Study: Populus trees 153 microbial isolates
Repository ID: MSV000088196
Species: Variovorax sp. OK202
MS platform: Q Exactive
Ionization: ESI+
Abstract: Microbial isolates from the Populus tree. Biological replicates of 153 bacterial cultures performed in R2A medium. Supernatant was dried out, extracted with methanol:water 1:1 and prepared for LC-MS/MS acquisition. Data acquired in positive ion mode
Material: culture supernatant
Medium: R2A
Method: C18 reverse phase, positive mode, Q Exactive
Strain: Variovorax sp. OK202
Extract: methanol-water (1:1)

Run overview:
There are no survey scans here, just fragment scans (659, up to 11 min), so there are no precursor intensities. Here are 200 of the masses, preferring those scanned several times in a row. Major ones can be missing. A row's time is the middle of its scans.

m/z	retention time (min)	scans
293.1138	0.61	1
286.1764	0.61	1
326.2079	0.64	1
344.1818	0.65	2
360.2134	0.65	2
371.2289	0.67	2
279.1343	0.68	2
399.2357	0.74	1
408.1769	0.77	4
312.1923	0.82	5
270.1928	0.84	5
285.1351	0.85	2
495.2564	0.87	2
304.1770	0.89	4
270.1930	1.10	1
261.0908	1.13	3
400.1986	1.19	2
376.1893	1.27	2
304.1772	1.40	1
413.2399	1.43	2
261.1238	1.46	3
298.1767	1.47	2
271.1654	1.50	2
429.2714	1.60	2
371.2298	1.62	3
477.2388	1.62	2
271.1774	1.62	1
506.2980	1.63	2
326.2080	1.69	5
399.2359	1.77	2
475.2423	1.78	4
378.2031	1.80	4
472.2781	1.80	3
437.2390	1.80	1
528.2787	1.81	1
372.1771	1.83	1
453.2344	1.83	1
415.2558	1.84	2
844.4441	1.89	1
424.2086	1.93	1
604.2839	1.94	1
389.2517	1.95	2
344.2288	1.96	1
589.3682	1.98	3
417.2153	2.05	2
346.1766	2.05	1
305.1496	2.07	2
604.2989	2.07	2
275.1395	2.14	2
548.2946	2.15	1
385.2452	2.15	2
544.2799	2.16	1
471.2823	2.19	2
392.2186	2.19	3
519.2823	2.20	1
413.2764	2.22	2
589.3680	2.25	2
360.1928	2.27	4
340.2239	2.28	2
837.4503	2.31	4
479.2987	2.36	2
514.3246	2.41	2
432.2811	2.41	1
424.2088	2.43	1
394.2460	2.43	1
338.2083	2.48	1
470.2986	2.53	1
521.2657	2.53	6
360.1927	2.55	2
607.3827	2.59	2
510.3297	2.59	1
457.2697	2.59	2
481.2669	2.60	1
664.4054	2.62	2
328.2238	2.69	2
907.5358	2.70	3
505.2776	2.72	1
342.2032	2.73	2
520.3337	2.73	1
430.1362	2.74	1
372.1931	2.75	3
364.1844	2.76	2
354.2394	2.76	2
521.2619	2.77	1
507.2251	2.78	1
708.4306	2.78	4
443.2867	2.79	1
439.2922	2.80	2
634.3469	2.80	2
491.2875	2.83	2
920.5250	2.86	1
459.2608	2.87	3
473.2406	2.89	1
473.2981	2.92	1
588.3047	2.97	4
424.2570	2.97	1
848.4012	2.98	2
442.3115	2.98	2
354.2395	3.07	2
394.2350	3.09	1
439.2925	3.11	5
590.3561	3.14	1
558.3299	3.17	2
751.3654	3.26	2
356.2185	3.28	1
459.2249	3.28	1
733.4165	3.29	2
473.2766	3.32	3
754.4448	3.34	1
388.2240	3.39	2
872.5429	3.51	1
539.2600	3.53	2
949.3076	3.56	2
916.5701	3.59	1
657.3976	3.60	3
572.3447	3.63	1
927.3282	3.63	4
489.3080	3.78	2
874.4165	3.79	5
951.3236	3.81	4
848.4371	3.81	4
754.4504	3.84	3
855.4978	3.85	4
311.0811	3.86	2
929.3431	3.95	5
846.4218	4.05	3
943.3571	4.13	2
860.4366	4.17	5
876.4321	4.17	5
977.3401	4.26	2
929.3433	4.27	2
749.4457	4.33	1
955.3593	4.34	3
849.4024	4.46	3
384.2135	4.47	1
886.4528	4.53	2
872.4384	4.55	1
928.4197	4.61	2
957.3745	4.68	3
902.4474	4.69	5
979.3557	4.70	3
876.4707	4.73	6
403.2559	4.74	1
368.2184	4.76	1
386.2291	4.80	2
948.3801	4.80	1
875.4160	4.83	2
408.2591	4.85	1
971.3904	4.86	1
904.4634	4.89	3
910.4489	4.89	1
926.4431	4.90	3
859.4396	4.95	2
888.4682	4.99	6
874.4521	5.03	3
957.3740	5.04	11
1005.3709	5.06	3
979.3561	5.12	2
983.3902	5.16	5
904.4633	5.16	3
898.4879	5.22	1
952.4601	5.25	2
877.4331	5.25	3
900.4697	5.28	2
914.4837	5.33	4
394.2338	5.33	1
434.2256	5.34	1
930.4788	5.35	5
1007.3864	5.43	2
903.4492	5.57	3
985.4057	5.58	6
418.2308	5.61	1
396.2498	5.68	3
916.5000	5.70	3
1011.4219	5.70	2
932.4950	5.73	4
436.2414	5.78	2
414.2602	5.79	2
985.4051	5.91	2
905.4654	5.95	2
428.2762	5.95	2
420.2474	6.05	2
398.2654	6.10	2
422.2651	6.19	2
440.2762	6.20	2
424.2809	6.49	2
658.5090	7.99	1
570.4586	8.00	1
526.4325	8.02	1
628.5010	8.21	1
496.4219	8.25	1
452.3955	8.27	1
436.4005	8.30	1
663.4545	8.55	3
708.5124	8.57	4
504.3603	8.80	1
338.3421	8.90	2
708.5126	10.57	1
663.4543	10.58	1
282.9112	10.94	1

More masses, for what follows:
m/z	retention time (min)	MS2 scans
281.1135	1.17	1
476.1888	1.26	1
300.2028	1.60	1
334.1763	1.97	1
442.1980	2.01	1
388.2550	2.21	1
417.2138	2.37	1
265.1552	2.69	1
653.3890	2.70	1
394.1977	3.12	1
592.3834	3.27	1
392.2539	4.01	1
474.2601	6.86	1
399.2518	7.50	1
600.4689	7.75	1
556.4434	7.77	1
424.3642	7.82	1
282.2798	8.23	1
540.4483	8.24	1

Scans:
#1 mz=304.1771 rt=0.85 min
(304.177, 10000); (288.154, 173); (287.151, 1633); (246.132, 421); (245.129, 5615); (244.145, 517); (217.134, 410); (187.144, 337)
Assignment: Tentatively N=C(N)NCCCC1NC(=O)C(Cc2ccccc2)NC1=O or a related isomer (C15H21N5O2, [M+H]+). Confidence 0.65. Class: Carboxylic acids and derivatives.

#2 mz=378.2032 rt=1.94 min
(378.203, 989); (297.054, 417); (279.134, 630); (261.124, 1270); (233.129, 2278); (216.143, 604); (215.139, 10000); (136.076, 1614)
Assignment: [M+H]+ of C19H27N3O5; probably Tyr-Pro-Val, CC(C)C(NC(=O)C1CCCN1C(=O)C(N)Cc1ccc(O)cc1)C(=O)O or a near isomer. Confidence 0.74. Class: Carboxylic acids and derivatives.

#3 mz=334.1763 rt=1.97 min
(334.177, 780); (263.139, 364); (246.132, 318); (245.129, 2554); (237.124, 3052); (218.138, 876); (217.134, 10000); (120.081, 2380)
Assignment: Tentatively Pro-Phe-Ala, CC(NC(=O)C(Cc1ccccc1)NC(=O)C1CCCN1)C(=O)O or a related isomer (C17H23N3O4, [M+H]+). Confidence 0.52.
Chance of each structure for C17H23N3O4 [M+H]+:
- 39% Pro-Phe-Ala, CC(NC(=O)C(Cc1ccccc1)NC(=O)C1CCCN1)C(=O)O
- 61% not listed

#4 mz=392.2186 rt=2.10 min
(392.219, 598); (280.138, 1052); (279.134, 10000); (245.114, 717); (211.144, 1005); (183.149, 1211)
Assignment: Tentatively Ile-Pro-Tyr, CCC(C)C(N)C(=O)N1CCCC1C(=O)NC(Cc1ccc(O)cc1)C(=O)O or a related isomer (C20H29N3O5, [M+H]+). Confidence 0.52. Class: Carboxylic acids and derivatives.
Chance of each structure for C20H29N3O5 [M+H]+:
- 16% Ile-Pro-Tyr, CCC(C)C(N)C(=O)N1CCCC1C(=O)NC(Cc1ccc(O)cc1)C(=O)O
- 11% Leu-Pro-Tyr, CC(C)CC(N)C(=O)N1CCCC1C(=O)NC(Cc1ccc(O)cc1)C(=O)O
- 73% not listed

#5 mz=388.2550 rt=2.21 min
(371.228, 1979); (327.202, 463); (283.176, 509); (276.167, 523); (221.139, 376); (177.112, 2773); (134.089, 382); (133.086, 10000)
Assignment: Best structure, with high confidence: Octaethylene glycol, OCCOCCOCCOCCOCCOCCOCCOCCO (C16H34O9, [M+NH4]+). Confidence 0.91. Class: Organooxygen compounds.
Chance of each structure for C16H34O9 [M+NH4]+:
- 91% Octaethylene glycol, OCCOCCOCCOCCOCCOCCOCCOCCO
- 9% not listed

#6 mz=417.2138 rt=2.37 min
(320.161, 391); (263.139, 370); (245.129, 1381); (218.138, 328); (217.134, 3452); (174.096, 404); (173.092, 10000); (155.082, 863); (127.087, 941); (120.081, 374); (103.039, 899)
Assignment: Tentatively O=C(O)CNC(=O)C1CCCN1C(=O)C(Cc1ccccc1)NC(=O)C1CCCN1 or a related isomer (C21H28N4O5, [M+H]+). Confidence 0.53.

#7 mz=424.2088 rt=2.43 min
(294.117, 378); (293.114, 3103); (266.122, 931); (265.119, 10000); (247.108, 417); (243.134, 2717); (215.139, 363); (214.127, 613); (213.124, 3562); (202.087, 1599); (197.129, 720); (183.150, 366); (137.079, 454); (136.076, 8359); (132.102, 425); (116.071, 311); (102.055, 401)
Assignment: Fragment formulas: 265.119 C13H17N2O4+, 213.124 C10H17N2O3+, 136.076 C8H10NO+. Tentatively Tyr-Leu-Glu, CC(C)CC(NC(=O)C(N)Cc1ccc(O)cc1)C(=O)NC(CCC(=O)O)C(=O)O or a related isomer (C20H29N3O7, [M+H]+). Confidence 0.51.

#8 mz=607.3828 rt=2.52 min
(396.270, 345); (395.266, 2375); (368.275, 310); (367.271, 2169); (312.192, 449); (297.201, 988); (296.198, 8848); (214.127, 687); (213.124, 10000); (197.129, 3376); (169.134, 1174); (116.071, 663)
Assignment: Fragments: 395.266 C20H35N4O4+, 296.198 C15H26N3O3+, 213.124 C10H17N2O3+, 197.129 C10H17N2O2+. Tentatively CC(C)C(NC(=O)C1CCCN1)C(=O)NC(C(=O)NC(C(=O)N1CCCC1C(=O)N1CCCC1C(=O)O)C(C)C)C(C)C or a related isomer (C30H50N6O7, [M+H]+). Confidence 0.65.

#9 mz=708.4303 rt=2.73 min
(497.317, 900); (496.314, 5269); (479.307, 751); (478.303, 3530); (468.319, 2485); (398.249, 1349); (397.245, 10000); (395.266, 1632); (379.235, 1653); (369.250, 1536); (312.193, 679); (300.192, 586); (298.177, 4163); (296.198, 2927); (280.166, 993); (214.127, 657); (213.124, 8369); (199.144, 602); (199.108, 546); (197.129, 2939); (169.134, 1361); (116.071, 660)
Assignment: [M+H]+ of C34H57N7O9; probably CC(C)C(NC(=O)C(NC(=O)C1CCCN1C(=O)C(N)C(C)O)C(C)C)C(=O)NC(C(=O)N1CCCC1C(=O)N1CCCC1C(=O)O)C(C)C or a near isomer. Confidence 0.80. Class: Polypeptides.

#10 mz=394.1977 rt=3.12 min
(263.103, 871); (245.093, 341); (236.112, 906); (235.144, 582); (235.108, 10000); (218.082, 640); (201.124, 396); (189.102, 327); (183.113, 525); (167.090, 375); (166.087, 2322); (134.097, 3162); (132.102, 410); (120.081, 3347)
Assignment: Tentatively Leu-Asp-Phe, CC(C)CC(N)C(=O)NC(CC(=O)O)C(=O)NC(Cc1ccccc1)C(=O)O or a related isomer (C19H27N3O6, [M+H]+). Confidence 0.51.

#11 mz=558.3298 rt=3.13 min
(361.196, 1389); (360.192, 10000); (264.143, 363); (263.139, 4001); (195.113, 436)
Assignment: Fragment formulas: 360.192 C19H26N3O4+, 263.139 C14H19N2O3+, 195.113 C10H15N2O2+. [M+H]+ of C29H43N5O6; probably CC(C)C(N)C(=O)NC(C(=O)N1CCCC1C(=O)N1CCCC1C(=O)NC(Cc1ccccc1)C(=O)O)C(C)C or a near isomer. Confidence 0.78.

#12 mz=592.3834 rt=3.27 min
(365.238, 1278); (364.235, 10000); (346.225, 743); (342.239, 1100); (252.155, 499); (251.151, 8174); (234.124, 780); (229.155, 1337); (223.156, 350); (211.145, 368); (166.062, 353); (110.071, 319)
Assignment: Assigned ions: 364.235 C18H30N5O3+, 251.151 C12H19N4O2+, 229.155 C11H21N2O3+. Tentatively CCC(C)C(NC(=O)C1CCCN1C(=O)C(Cc1cnc[nH]1)NC(=O)C(CC(C)C)NC(=O)C(N)CC(C)C)C(=O)O or a related isomer (C29H49N7O6, [M+H]+). Confidence 0.52. Class: Polypeptides.

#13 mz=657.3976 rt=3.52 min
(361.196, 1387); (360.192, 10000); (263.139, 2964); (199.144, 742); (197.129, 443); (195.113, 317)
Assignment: [M+H]+ of C34H52N6O7; probably CC(C)C(N)C(=O)NC(C(=O)NC(C(=O)N1CCCC1C(=O)N1CCCC1C(=O)NC(Cc1ccccc1)C(=O)O)C(C)C)C(C)C or a near isomer. Confidence 0.72. Class: Polypeptides.

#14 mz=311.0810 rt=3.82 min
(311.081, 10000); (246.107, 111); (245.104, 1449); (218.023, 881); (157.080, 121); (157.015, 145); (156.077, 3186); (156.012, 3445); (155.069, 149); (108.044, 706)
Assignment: Level 2: Sulfadimethoxine | C12H14N4O4S | [M+H]+ | COc1cc(NS(=O)(=O)c2ccc(N)cc2)nc(OC)n1. (Benzenoids > Benzene and substituted derivatives)

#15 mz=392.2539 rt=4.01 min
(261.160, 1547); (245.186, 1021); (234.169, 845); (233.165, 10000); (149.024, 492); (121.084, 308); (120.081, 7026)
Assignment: Assigned product ions: 261.160 C15H21N2O2+, 245.186 C12H25N2O3+, 233.165 C14H21N2O+, 120.081 C8H10N+. Tentatively Phe-Leu-Leu, CC(C)CC(NC(=O)C(CC(C)C)NC(=O)C(N)Cc1ccccc1)C(=O)O or a related isomer (C21H33N3O4, [M+H]+). Confidence 0.53.
Chance of each structure for C21H33N3O4 [M+H]+:
- 34% Phe-Leu-Leu, CC(C)CC(NC(=O)C(CC(C)C)NC(=O)C(N)Cc1ccccc1)C(=O)O
- 14% Phe-Leu-Ile, CCC(C)C(NC(=O)C(CC(C)C)NC(=O)C(N)Cc1ccccc1)C(=O)O
- 8% Phe-Ile-Leu, CCC(C)C(NC(=O)C(N)Cc1ccccc1)C(=O)NC(CC(C)C)C(=O)O
- 5% Phe-Ile-Ile, CCC(C)C(NC(=O)C(NC(=O)C(N)Cc1ccccc1)C(C)CC)C(=O)O
- 39% not listed

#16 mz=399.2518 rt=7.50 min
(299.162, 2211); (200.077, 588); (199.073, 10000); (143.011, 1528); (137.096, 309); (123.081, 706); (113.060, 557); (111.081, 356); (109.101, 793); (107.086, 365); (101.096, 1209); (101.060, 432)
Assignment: [M+H]+ of C18H39O7P, probably Tri(butoxyethyl)phosphate, CCCCOCCOP(=O)(OCCOCCCC)OCCOCCCC. Confidence 0.87. Class: Organic phosphoric acids and derivatives.
Chance of each structure for C18H39O7P [M+H]+:
- 87% Tri(butoxyethyl)phosphate, CCCCOCCOP(=O)(OCCOCCCC)OCCOCCCC
- 13% not listed

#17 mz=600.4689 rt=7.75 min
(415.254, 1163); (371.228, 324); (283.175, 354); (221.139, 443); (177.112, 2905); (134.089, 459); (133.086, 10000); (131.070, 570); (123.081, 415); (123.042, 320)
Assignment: Assigned product ions: 177.112 C8H17O4+, 133.086 C6H13O3+. [M+NH4]+ of C30H62O10; probably Polidocanol, CCCCCCCCCCCCOCCOCCOCCOCCOCCOCCOCCOCCOCCO or a near isomer. Confidence 0.76. Class: Organooxygen compounds.

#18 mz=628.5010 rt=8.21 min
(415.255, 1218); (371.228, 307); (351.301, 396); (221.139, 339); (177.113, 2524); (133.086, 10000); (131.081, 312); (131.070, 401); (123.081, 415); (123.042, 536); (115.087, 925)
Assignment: Tentatively CCCCCCCCCCCCCCOCCOCCOCCOCCOCCOCCOCCOCCOCCO or a related isomer (C32H66O10, [M+NH4]+). Confidence 0.50. Class: Organooxygen compounds.

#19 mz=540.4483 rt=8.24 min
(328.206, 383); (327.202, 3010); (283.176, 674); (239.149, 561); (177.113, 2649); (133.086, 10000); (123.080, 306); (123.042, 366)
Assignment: Tentatively CCCCCCCCCCCCCCOCCOCCOCCOCCOCCOCCOCCO or a related isomer (C28H58O8, [M+NH4]+). Confidence 0.51. Class: Organooxygen compounds.

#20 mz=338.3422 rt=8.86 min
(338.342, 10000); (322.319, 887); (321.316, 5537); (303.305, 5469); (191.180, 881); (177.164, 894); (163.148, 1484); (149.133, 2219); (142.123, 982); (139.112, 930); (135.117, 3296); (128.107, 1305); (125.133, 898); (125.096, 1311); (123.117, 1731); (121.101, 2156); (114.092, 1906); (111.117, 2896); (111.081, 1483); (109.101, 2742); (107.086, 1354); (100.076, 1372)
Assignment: FA 22:1 amide, C22H43NO, [M+H]+ (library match).

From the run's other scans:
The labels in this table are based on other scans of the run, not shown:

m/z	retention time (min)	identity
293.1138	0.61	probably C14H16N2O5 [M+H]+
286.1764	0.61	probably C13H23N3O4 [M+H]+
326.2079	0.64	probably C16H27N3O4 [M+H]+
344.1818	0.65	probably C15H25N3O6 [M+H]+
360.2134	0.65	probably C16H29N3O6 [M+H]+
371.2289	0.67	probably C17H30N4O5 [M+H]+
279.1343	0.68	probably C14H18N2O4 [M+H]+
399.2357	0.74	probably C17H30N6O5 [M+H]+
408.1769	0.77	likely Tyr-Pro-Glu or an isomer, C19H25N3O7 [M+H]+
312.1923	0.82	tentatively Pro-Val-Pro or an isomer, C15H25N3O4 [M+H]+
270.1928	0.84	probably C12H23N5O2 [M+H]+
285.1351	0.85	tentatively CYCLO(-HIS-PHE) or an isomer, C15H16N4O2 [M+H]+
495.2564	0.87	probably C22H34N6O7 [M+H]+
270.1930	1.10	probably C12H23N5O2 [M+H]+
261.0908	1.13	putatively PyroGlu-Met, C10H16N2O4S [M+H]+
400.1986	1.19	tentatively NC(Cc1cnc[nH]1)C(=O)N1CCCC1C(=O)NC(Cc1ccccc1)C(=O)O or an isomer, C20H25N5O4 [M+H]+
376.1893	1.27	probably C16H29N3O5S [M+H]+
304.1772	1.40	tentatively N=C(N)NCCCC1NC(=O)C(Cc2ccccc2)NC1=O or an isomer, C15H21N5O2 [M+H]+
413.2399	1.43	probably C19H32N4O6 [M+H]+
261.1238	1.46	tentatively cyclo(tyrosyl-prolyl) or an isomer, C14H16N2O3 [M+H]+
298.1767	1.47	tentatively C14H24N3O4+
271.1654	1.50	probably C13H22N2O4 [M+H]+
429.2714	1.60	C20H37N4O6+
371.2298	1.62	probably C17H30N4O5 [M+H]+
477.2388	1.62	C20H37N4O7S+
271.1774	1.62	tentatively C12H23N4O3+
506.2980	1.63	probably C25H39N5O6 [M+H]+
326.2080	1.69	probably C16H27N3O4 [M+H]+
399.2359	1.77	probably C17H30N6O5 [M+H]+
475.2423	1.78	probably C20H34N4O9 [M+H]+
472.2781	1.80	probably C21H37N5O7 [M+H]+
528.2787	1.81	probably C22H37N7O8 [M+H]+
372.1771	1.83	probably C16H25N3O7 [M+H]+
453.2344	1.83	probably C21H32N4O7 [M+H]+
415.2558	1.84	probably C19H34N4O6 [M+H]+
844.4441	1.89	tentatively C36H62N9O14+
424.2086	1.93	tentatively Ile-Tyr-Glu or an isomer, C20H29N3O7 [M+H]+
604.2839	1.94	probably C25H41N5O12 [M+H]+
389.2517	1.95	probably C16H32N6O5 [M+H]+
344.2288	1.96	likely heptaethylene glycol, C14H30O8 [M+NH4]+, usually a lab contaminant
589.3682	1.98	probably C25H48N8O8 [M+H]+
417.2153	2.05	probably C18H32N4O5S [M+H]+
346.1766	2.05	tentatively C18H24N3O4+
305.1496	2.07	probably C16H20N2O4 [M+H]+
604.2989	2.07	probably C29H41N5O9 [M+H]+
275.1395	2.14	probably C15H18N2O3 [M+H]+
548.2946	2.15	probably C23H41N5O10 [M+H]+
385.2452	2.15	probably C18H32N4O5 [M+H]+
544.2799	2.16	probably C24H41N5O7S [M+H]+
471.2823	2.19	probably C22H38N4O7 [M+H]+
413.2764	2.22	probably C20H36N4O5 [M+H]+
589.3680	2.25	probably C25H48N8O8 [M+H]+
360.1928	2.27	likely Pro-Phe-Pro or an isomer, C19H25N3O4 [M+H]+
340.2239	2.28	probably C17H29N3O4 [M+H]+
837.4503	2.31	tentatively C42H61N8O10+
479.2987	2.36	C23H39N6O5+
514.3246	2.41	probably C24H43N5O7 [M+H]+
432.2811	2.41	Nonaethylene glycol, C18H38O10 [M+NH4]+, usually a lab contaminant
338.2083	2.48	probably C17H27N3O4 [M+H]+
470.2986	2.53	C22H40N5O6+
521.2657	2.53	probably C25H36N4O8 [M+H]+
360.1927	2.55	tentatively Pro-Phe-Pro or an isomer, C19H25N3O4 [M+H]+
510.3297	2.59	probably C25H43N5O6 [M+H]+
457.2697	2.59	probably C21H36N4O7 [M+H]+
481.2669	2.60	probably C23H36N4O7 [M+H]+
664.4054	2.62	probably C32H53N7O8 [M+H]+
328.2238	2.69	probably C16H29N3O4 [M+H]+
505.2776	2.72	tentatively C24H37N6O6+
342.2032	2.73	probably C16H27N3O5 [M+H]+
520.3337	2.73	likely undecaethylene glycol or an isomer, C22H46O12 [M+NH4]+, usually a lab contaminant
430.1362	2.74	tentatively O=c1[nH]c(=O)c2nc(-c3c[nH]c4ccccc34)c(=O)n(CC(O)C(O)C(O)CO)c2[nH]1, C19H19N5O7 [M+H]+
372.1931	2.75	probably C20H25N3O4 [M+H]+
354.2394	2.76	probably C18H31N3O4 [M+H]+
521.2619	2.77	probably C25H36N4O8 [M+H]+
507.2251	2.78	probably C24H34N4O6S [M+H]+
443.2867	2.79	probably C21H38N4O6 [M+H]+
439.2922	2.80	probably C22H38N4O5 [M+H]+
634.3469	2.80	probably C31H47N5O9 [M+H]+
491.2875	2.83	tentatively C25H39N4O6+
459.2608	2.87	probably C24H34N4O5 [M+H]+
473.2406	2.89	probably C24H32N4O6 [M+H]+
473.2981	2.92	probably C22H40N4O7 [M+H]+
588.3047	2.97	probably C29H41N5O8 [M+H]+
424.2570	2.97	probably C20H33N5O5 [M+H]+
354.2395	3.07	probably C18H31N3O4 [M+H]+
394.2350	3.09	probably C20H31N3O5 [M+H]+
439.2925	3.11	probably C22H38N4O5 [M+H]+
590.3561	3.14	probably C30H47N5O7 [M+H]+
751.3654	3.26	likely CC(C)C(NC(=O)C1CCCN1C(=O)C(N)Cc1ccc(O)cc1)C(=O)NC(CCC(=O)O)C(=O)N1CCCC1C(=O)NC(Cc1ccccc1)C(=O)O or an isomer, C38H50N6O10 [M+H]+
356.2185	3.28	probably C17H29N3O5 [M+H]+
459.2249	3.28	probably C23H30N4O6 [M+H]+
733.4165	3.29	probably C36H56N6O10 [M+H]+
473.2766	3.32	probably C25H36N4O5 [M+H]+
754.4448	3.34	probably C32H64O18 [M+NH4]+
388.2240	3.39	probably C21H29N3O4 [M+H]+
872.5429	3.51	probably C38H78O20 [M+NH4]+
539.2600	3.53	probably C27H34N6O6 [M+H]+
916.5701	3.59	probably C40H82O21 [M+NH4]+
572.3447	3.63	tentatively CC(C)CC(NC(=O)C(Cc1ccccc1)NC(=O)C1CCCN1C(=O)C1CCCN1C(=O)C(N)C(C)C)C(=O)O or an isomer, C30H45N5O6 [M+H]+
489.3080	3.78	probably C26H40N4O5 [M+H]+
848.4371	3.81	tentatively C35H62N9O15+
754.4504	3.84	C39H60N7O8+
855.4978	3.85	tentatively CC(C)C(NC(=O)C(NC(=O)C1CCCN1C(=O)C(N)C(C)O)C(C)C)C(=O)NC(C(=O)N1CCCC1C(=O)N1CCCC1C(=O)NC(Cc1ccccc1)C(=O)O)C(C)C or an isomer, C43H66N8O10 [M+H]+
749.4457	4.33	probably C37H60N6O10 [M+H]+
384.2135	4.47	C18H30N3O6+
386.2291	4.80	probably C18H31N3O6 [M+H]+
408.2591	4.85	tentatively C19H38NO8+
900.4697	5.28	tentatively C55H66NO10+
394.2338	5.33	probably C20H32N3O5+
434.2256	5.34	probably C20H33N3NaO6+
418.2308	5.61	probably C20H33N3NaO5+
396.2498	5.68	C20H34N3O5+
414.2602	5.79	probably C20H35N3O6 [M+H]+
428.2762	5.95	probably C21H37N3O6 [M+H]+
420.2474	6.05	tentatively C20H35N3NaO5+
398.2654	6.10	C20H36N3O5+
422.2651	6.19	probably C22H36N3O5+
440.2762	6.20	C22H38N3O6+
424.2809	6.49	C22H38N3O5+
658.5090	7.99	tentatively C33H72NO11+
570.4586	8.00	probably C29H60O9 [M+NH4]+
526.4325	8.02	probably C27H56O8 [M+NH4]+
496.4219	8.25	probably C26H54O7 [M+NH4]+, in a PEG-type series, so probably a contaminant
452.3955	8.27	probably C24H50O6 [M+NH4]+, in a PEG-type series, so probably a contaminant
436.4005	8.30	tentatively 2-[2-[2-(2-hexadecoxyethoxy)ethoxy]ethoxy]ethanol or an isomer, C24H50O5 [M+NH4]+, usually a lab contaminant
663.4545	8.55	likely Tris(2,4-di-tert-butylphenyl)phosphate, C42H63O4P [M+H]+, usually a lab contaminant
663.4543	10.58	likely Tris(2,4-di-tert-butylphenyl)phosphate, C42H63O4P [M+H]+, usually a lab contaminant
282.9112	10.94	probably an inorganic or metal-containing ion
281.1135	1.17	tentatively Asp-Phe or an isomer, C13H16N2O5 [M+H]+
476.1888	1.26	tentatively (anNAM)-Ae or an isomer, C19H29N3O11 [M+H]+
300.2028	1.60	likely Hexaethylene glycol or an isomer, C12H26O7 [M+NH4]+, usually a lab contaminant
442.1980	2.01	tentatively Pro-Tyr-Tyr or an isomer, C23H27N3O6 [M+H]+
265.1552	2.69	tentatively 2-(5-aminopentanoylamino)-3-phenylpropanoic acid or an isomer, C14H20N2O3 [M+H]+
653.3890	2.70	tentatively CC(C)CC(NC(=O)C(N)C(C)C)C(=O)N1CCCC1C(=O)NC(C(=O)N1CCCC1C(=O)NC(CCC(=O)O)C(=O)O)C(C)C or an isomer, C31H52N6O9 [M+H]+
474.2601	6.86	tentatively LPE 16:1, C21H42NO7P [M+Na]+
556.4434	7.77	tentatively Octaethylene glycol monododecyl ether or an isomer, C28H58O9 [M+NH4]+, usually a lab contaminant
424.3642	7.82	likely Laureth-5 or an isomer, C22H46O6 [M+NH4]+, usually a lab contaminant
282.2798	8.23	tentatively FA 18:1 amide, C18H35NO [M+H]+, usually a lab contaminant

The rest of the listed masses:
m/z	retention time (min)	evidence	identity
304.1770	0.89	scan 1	tentatively N=C(N)NCCCC1NC(=O)C(Cc2ccccc2)NC1=O or an isomer, C15H21N5O2 [M+H]+
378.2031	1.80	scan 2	likely Tyr-Pro-Val or an isomer, C19H27N3O5 [M+H]+
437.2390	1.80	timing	probably [M+Na]+ of the molecule that gives 415.2558 (C19H34N4O6)
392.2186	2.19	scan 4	tentatively Ile-Pro-Tyr or an isomer, C20H29N3O5 [M+H]+
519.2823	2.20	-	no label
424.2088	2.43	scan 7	tentatively Tyr-Leu-Glu or an isomer, C20H29N3O7 [M+H]+
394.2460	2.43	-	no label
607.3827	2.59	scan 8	tentatively CC(C)C(NC(=O)C1CCCN1)C(=O)NC(C(=O)NC(C(=O)N1CCCC1C(=O)N1CCCC1C(=O)O)C(C)C)C(C)C or an isomer, C30H50N6O7 [M+H]+
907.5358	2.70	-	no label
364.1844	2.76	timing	probably [M+Na]+ of the molecule that gives 342.2032 (C16H27N3O5)
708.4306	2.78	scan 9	likely CC(C)C(NC(=O)C(NC(=O)C1CCCN1C(=O)C(N)C(C)O)C(C)C)C(=O)NC(C(=O)N1CCCC1C(=O)N1CCCC1C(=O)O)C(C)C or an isomer, C34H57N7O9 [M+H]+
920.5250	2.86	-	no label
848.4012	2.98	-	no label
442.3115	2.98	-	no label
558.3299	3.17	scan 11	likely CC(C)C(N)C(=O)NC(C(=O)N1CCCC1C(=O)N1CCCC1C(=O)NC(Cc1ccccc1)C(=O)O)C(C)C or an isomer, C29H43N5O6 [M+H]+
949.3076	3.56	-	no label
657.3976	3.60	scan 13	likely CC(C)C(N)C(=O)NC(C(=O)NC(C(=O)N1CCCC1C(=O)N1CCCC1C(=O)NC(Cc1ccccc1)C(=O)O)C(C)C)C(C)C or an isomer, C34H52N6O7 [M+H]+
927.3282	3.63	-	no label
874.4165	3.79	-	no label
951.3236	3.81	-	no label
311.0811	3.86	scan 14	putatively Sulfadimethoxine, C12H14N4O4S [M+H]+, often an added standard
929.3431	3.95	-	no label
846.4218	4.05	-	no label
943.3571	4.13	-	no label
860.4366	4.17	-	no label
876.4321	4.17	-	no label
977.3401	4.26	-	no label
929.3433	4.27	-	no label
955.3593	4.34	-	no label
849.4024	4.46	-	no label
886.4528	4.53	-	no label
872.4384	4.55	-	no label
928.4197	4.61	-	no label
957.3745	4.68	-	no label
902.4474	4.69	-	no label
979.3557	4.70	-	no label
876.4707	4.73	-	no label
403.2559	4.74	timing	probably [M+NH4]+ of the molecule that gives 386.2291 (C18H31N3O6)
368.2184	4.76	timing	probably [M+H-H2O]+ of the molecule that gives 386.2291 (C18H31N3O6)
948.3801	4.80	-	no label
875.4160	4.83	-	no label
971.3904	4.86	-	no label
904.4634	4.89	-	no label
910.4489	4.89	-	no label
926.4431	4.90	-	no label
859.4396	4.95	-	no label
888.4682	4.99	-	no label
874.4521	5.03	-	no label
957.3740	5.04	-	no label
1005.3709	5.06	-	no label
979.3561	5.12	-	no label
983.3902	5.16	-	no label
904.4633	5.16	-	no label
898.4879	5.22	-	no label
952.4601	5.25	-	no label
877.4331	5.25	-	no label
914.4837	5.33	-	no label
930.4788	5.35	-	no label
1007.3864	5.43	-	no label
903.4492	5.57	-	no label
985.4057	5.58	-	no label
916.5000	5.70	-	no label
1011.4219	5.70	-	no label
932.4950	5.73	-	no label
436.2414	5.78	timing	probably [M+Na]+ of the molecule that gives 414.2602 (C20H35N3O6)
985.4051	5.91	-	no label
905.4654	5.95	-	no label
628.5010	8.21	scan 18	tentatively CCCCCCCCCCCCCCOCCOCCOCCOCCOCCOCCOCCOCCOCCO or an isomer, C32H66O10 [M+NH4]+, usually a lab contaminant
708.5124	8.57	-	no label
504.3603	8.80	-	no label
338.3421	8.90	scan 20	putatively FA 22:1 amide, C22H43NO [M+H]+, usually a lab contaminant
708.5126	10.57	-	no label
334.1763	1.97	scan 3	tentatively Pro-Phe-Ala or an isomer, C17H23N3O4 [M+H]+
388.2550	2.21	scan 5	Octaethylene glycol, C16H34O9 [M+NH4]+, usually a lab contaminant
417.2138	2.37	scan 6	tentatively O=C(O)CNC(=O)C1CCCN1C(=O)C(Cc1ccccc1)NC(=O)C1CCCN1 or an isomer, C21H28N4O5 [M+H]+
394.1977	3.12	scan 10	tentatively Leu-Asp-Phe or an isomer, C19H27N3O6 [M+H]+
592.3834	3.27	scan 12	tentatively CCC(C)C(NC(=O)C1CCCN1C(=O)C(Cc1cnc[nH]1)NC(=O)C(CC(C)C)NC(=O)C(N)CC(C)C)C(=O)O or an isomer, C29H49N7O6 [M+H]+
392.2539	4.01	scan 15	tentatively Phe-Leu-Leu or an isomer, C21H33N3O4 [M+H]+
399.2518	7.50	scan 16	likely Tri(butoxyethyl)phosphate, C18H39O7P [M+H]+, usually a lab contaminant
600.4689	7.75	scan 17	likely Polidocanol or an isomer, C30H62O10 [M+NH4]+, usually a lab contaminant
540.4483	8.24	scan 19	tentatively CCCCCCCCCCCCCCOCCOCCOCCOCCOCCOCCOCCO or an isomer, C28H58O8 [M+NH4]+, usually a lab contaminant

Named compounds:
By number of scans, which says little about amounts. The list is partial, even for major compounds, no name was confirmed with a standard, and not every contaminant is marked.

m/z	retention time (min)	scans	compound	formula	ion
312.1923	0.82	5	tentatively Pro-Val-Pro or an isomer	C15H25N3O4	[M+H]+
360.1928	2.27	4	likely Pro-Phe-Pro or an isomer	C19H25N3O4	[M+H]+
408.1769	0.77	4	likely Tyr-Pro-Glu or an isomer	C19H25N3O7	[M+H]+
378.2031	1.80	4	likely Tyr-Pro-Val or an isomer	C19H27N3O5	[M+H]+
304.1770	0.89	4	tentatively N=C(N)NCCCC1NC(=O)C(Cc2ccccc2)NC1=O or an isomer	C15H21N5O2	[M+H]+
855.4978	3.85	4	tentatively CC(C)C(NC(=O)C(NC(=O)C1CCCN1C(=O)C(N)C(C)O)C(C)C)C(=O)NC(C(=O)N1CCCC1C(=O)N1CCCC1C(=O)NC(Cc1ccccc1)C(=O)O)C(C)C or an isomer	C43H66N8O10	[M+H]+
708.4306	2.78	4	likely CC(C)C(NC(=O)C(NC(=O)C1CCCN1C(=O)C(N)C(C)O)C(C)C)C(=O)NC(C(=O)N1CCCC1C(=O)N1CCCC1C(=O)O)C(C)C or an isomer	C34H57N7O9	[M+H]+
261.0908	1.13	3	putatively PyroGlu-Met	C10H16N2O4S	[M+H]+
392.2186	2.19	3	tentatively Ile-Pro-Tyr or an isomer	C20H29N3O5	[M+H]+
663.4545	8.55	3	likely Tris(2,4-di-tert-butylphenyl)phosphate, usually a lab contaminant	C42H63O4P	[M+H]+
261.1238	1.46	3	tentatively cyclo(tyrosyl-prolyl) or an isomer	C14H16N2O3	[M+H]+
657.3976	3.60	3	likely CC(C)C(N)C(=O)NC(C(=O)NC(C(=O)N1CCCC1C(=O)N1CCCC1C(=O)NC(Cc1ccccc1)C(=O)O)C(C)C)C(C)C or an isomer	C34H52N6O7	[M+H]+
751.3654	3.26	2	likely CC(C)C(NC(=O)C1CCCN1C(=O)C(N)Cc1ccc(O)cc1)C(=O)NC(CCC(=O)O)C(=O)N1CCCC1C(=O)NC(Cc1ccccc1)C(=O)O or an isomer	C38H50N6O10	[M+H]+
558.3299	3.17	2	likely CC(C)C(N)C(=O)NC(C(=O)N1CCCC1C(=O)N1CCCC1C(=O)NC(Cc1ccccc1)C(=O)O)C(C)C or an isomer	C29H43N5O6	[M+H]+
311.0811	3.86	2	putatively Sulfadimethoxine, often an added standard	C12H14N4O4S	[M+H]+
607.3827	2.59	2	tentatively CC(C)C(NC(=O)C1CCCN1)C(=O)NC(C(=O)NC(C(=O)N1CCCC1C(=O)N1CCCC1C(=O)O)C(C)C)C(C)C or an isomer	C30H50N6O7	[M+H]+
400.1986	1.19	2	tentatively NC(Cc1cnc[nH]1)C(=O)N1CCCC1C(=O)NC(Cc1ccccc1)C(=O)O or an isomer	C20H25N5O4	[M+H]+
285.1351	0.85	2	tentatively CYCLO(-HIS-PHE) or an isomer	C15H16N4O2	[M+H]+
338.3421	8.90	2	putatively FA 22:1 amide, usually a lab contaminant	C22H43NO	[M+H]+
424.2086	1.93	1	tentatively Ile-Tyr-Glu or an isomer	C20H29N3O7	[M+H]+
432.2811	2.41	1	Nonaethylene glycol, usually a lab contaminant	C18H38O10	[M+NH4]+
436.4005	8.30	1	tentatively 2-[2-[2-(2-hexadecoxyethoxy)ethoxy]ethoxy]ethanol or an isomer, usually a lab contaminant	C24H50O5	[M+NH4]+
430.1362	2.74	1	tentatively O=c1[nH]c(=O)c2nc(-c3c[nH]c4ccccc34)c(=O)n(CC(O)C(O)C(O)CO)c2[nH]1	C19H19N5O7	[M+H]+
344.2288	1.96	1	likely heptaethylene glycol, usually a lab contaminant	C14H30O8	[M+NH4]+
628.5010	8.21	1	tentatively CCCCCCCCCCCCCCOCCOCCOCCOCCOCCOCCOCCOCCOCCO or an isomer, usually a lab contaminant	C32H66O10	[M+NH4]+
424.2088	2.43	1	tentatively Tyr-Leu-Glu or an isomer	C20H29N3O7	[M+H]+
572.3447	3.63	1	tentatively CC(C)CC(NC(=O)C(Cc1ccccc1)NC(=O)C1CCCN1C(=O)C1CCCN1C(=O)C(N)C(C)C)C(=O)O or an isomer	C30H45N5O6	[M+H]+
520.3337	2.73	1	likely undecaethylene glycol or an isomer, usually a lab contaminant	C22H46O12	[M+NH4]+
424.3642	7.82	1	likely Laureth-5 or an isomer, usually a lab contaminant	C22H46O6	[M+NH4]+
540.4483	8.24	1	tentatively CCCCCCCCCCCCCCOCCOCCOCCOCCOCCOCCOCCO or an isomer, usually a lab contaminant	C28H58O8	[M+NH4]+
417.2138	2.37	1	tentatively O=C(O)CNC(=O)C1CCCN1C(=O)C(Cc1ccccc1)NC(=O)C1CCCN1 or an isomer	C21H28N4O5	[M+H]+
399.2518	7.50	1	likely Tri(butoxyethyl)phosphate, usually a lab contaminant	C18H39O7P	[M+H]+
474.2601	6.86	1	tentatively LPE 16:1	C21H42NO7P	[M+Na]+
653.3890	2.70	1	tentatively CC(C)CC(NC(=O)C(N)C(C)C)C(=O)N1CCCC1C(=O)NC(C(=O)N1CCCC1C(=O)NC(CCC(=O)O)C(=O)O)C(C)C or an isomer	C31H52N6O9	[M+H]+
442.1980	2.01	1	tentatively Pro-Tyr-Tyr or an isomer	C23H27N3O6	[M+H]+
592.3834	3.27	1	tentatively CCC(C)C(NC(=O)C1CCCN1C(=O)C(Cc1cnc[nH]1)NC(=O)C(CC(C)C)NC(=O)C(N)CC(C)C)C(=O)O or an isomer	C29H49N7O6	[M+H]+
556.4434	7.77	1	tentatively Octaethylene glycol monododecyl ether or an isomer, usually a lab contaminant	C28H58O9	[M+NH4]+
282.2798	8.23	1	tentatively FA 18:1 amide, usually a lab contaminant	C18H35NO	[M+H]+
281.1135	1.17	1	tentatively Asp-Phe or an isomer	C13H16N2O5	[M+H]+
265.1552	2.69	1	tentatively 2-(5-aminopentanoylamino)-3-phenylpropanoic acid or an isomer	C14H20N2O3	[M+H]+
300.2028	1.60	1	likely Hexaethylene glycol or an isomer, usually a lab contaminant	C12H26O7	[M+NH4]+
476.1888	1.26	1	tentatively (anNAM)-Ae or an isomer	C19H29N3O11	[M+H]+
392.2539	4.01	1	tentatively Phe-Leu-Leu or an isomer	C21H33N3O4	[M+H]+
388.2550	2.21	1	Octaethylene glycol, usually a lab contaminant	C16H34O9	[M+NH4]+
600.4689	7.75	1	likely Polidocanol or an isomer, usually a lab contaminant	C30H62O10	[M+NH4]+
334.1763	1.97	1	tentatively Pro-Phe-Ala or an isomer	C17H23N3O4	[M+H]+
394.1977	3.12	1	tentatively Leu-Asp-Phe or an isomer	C19H27N3O6	[M+H]+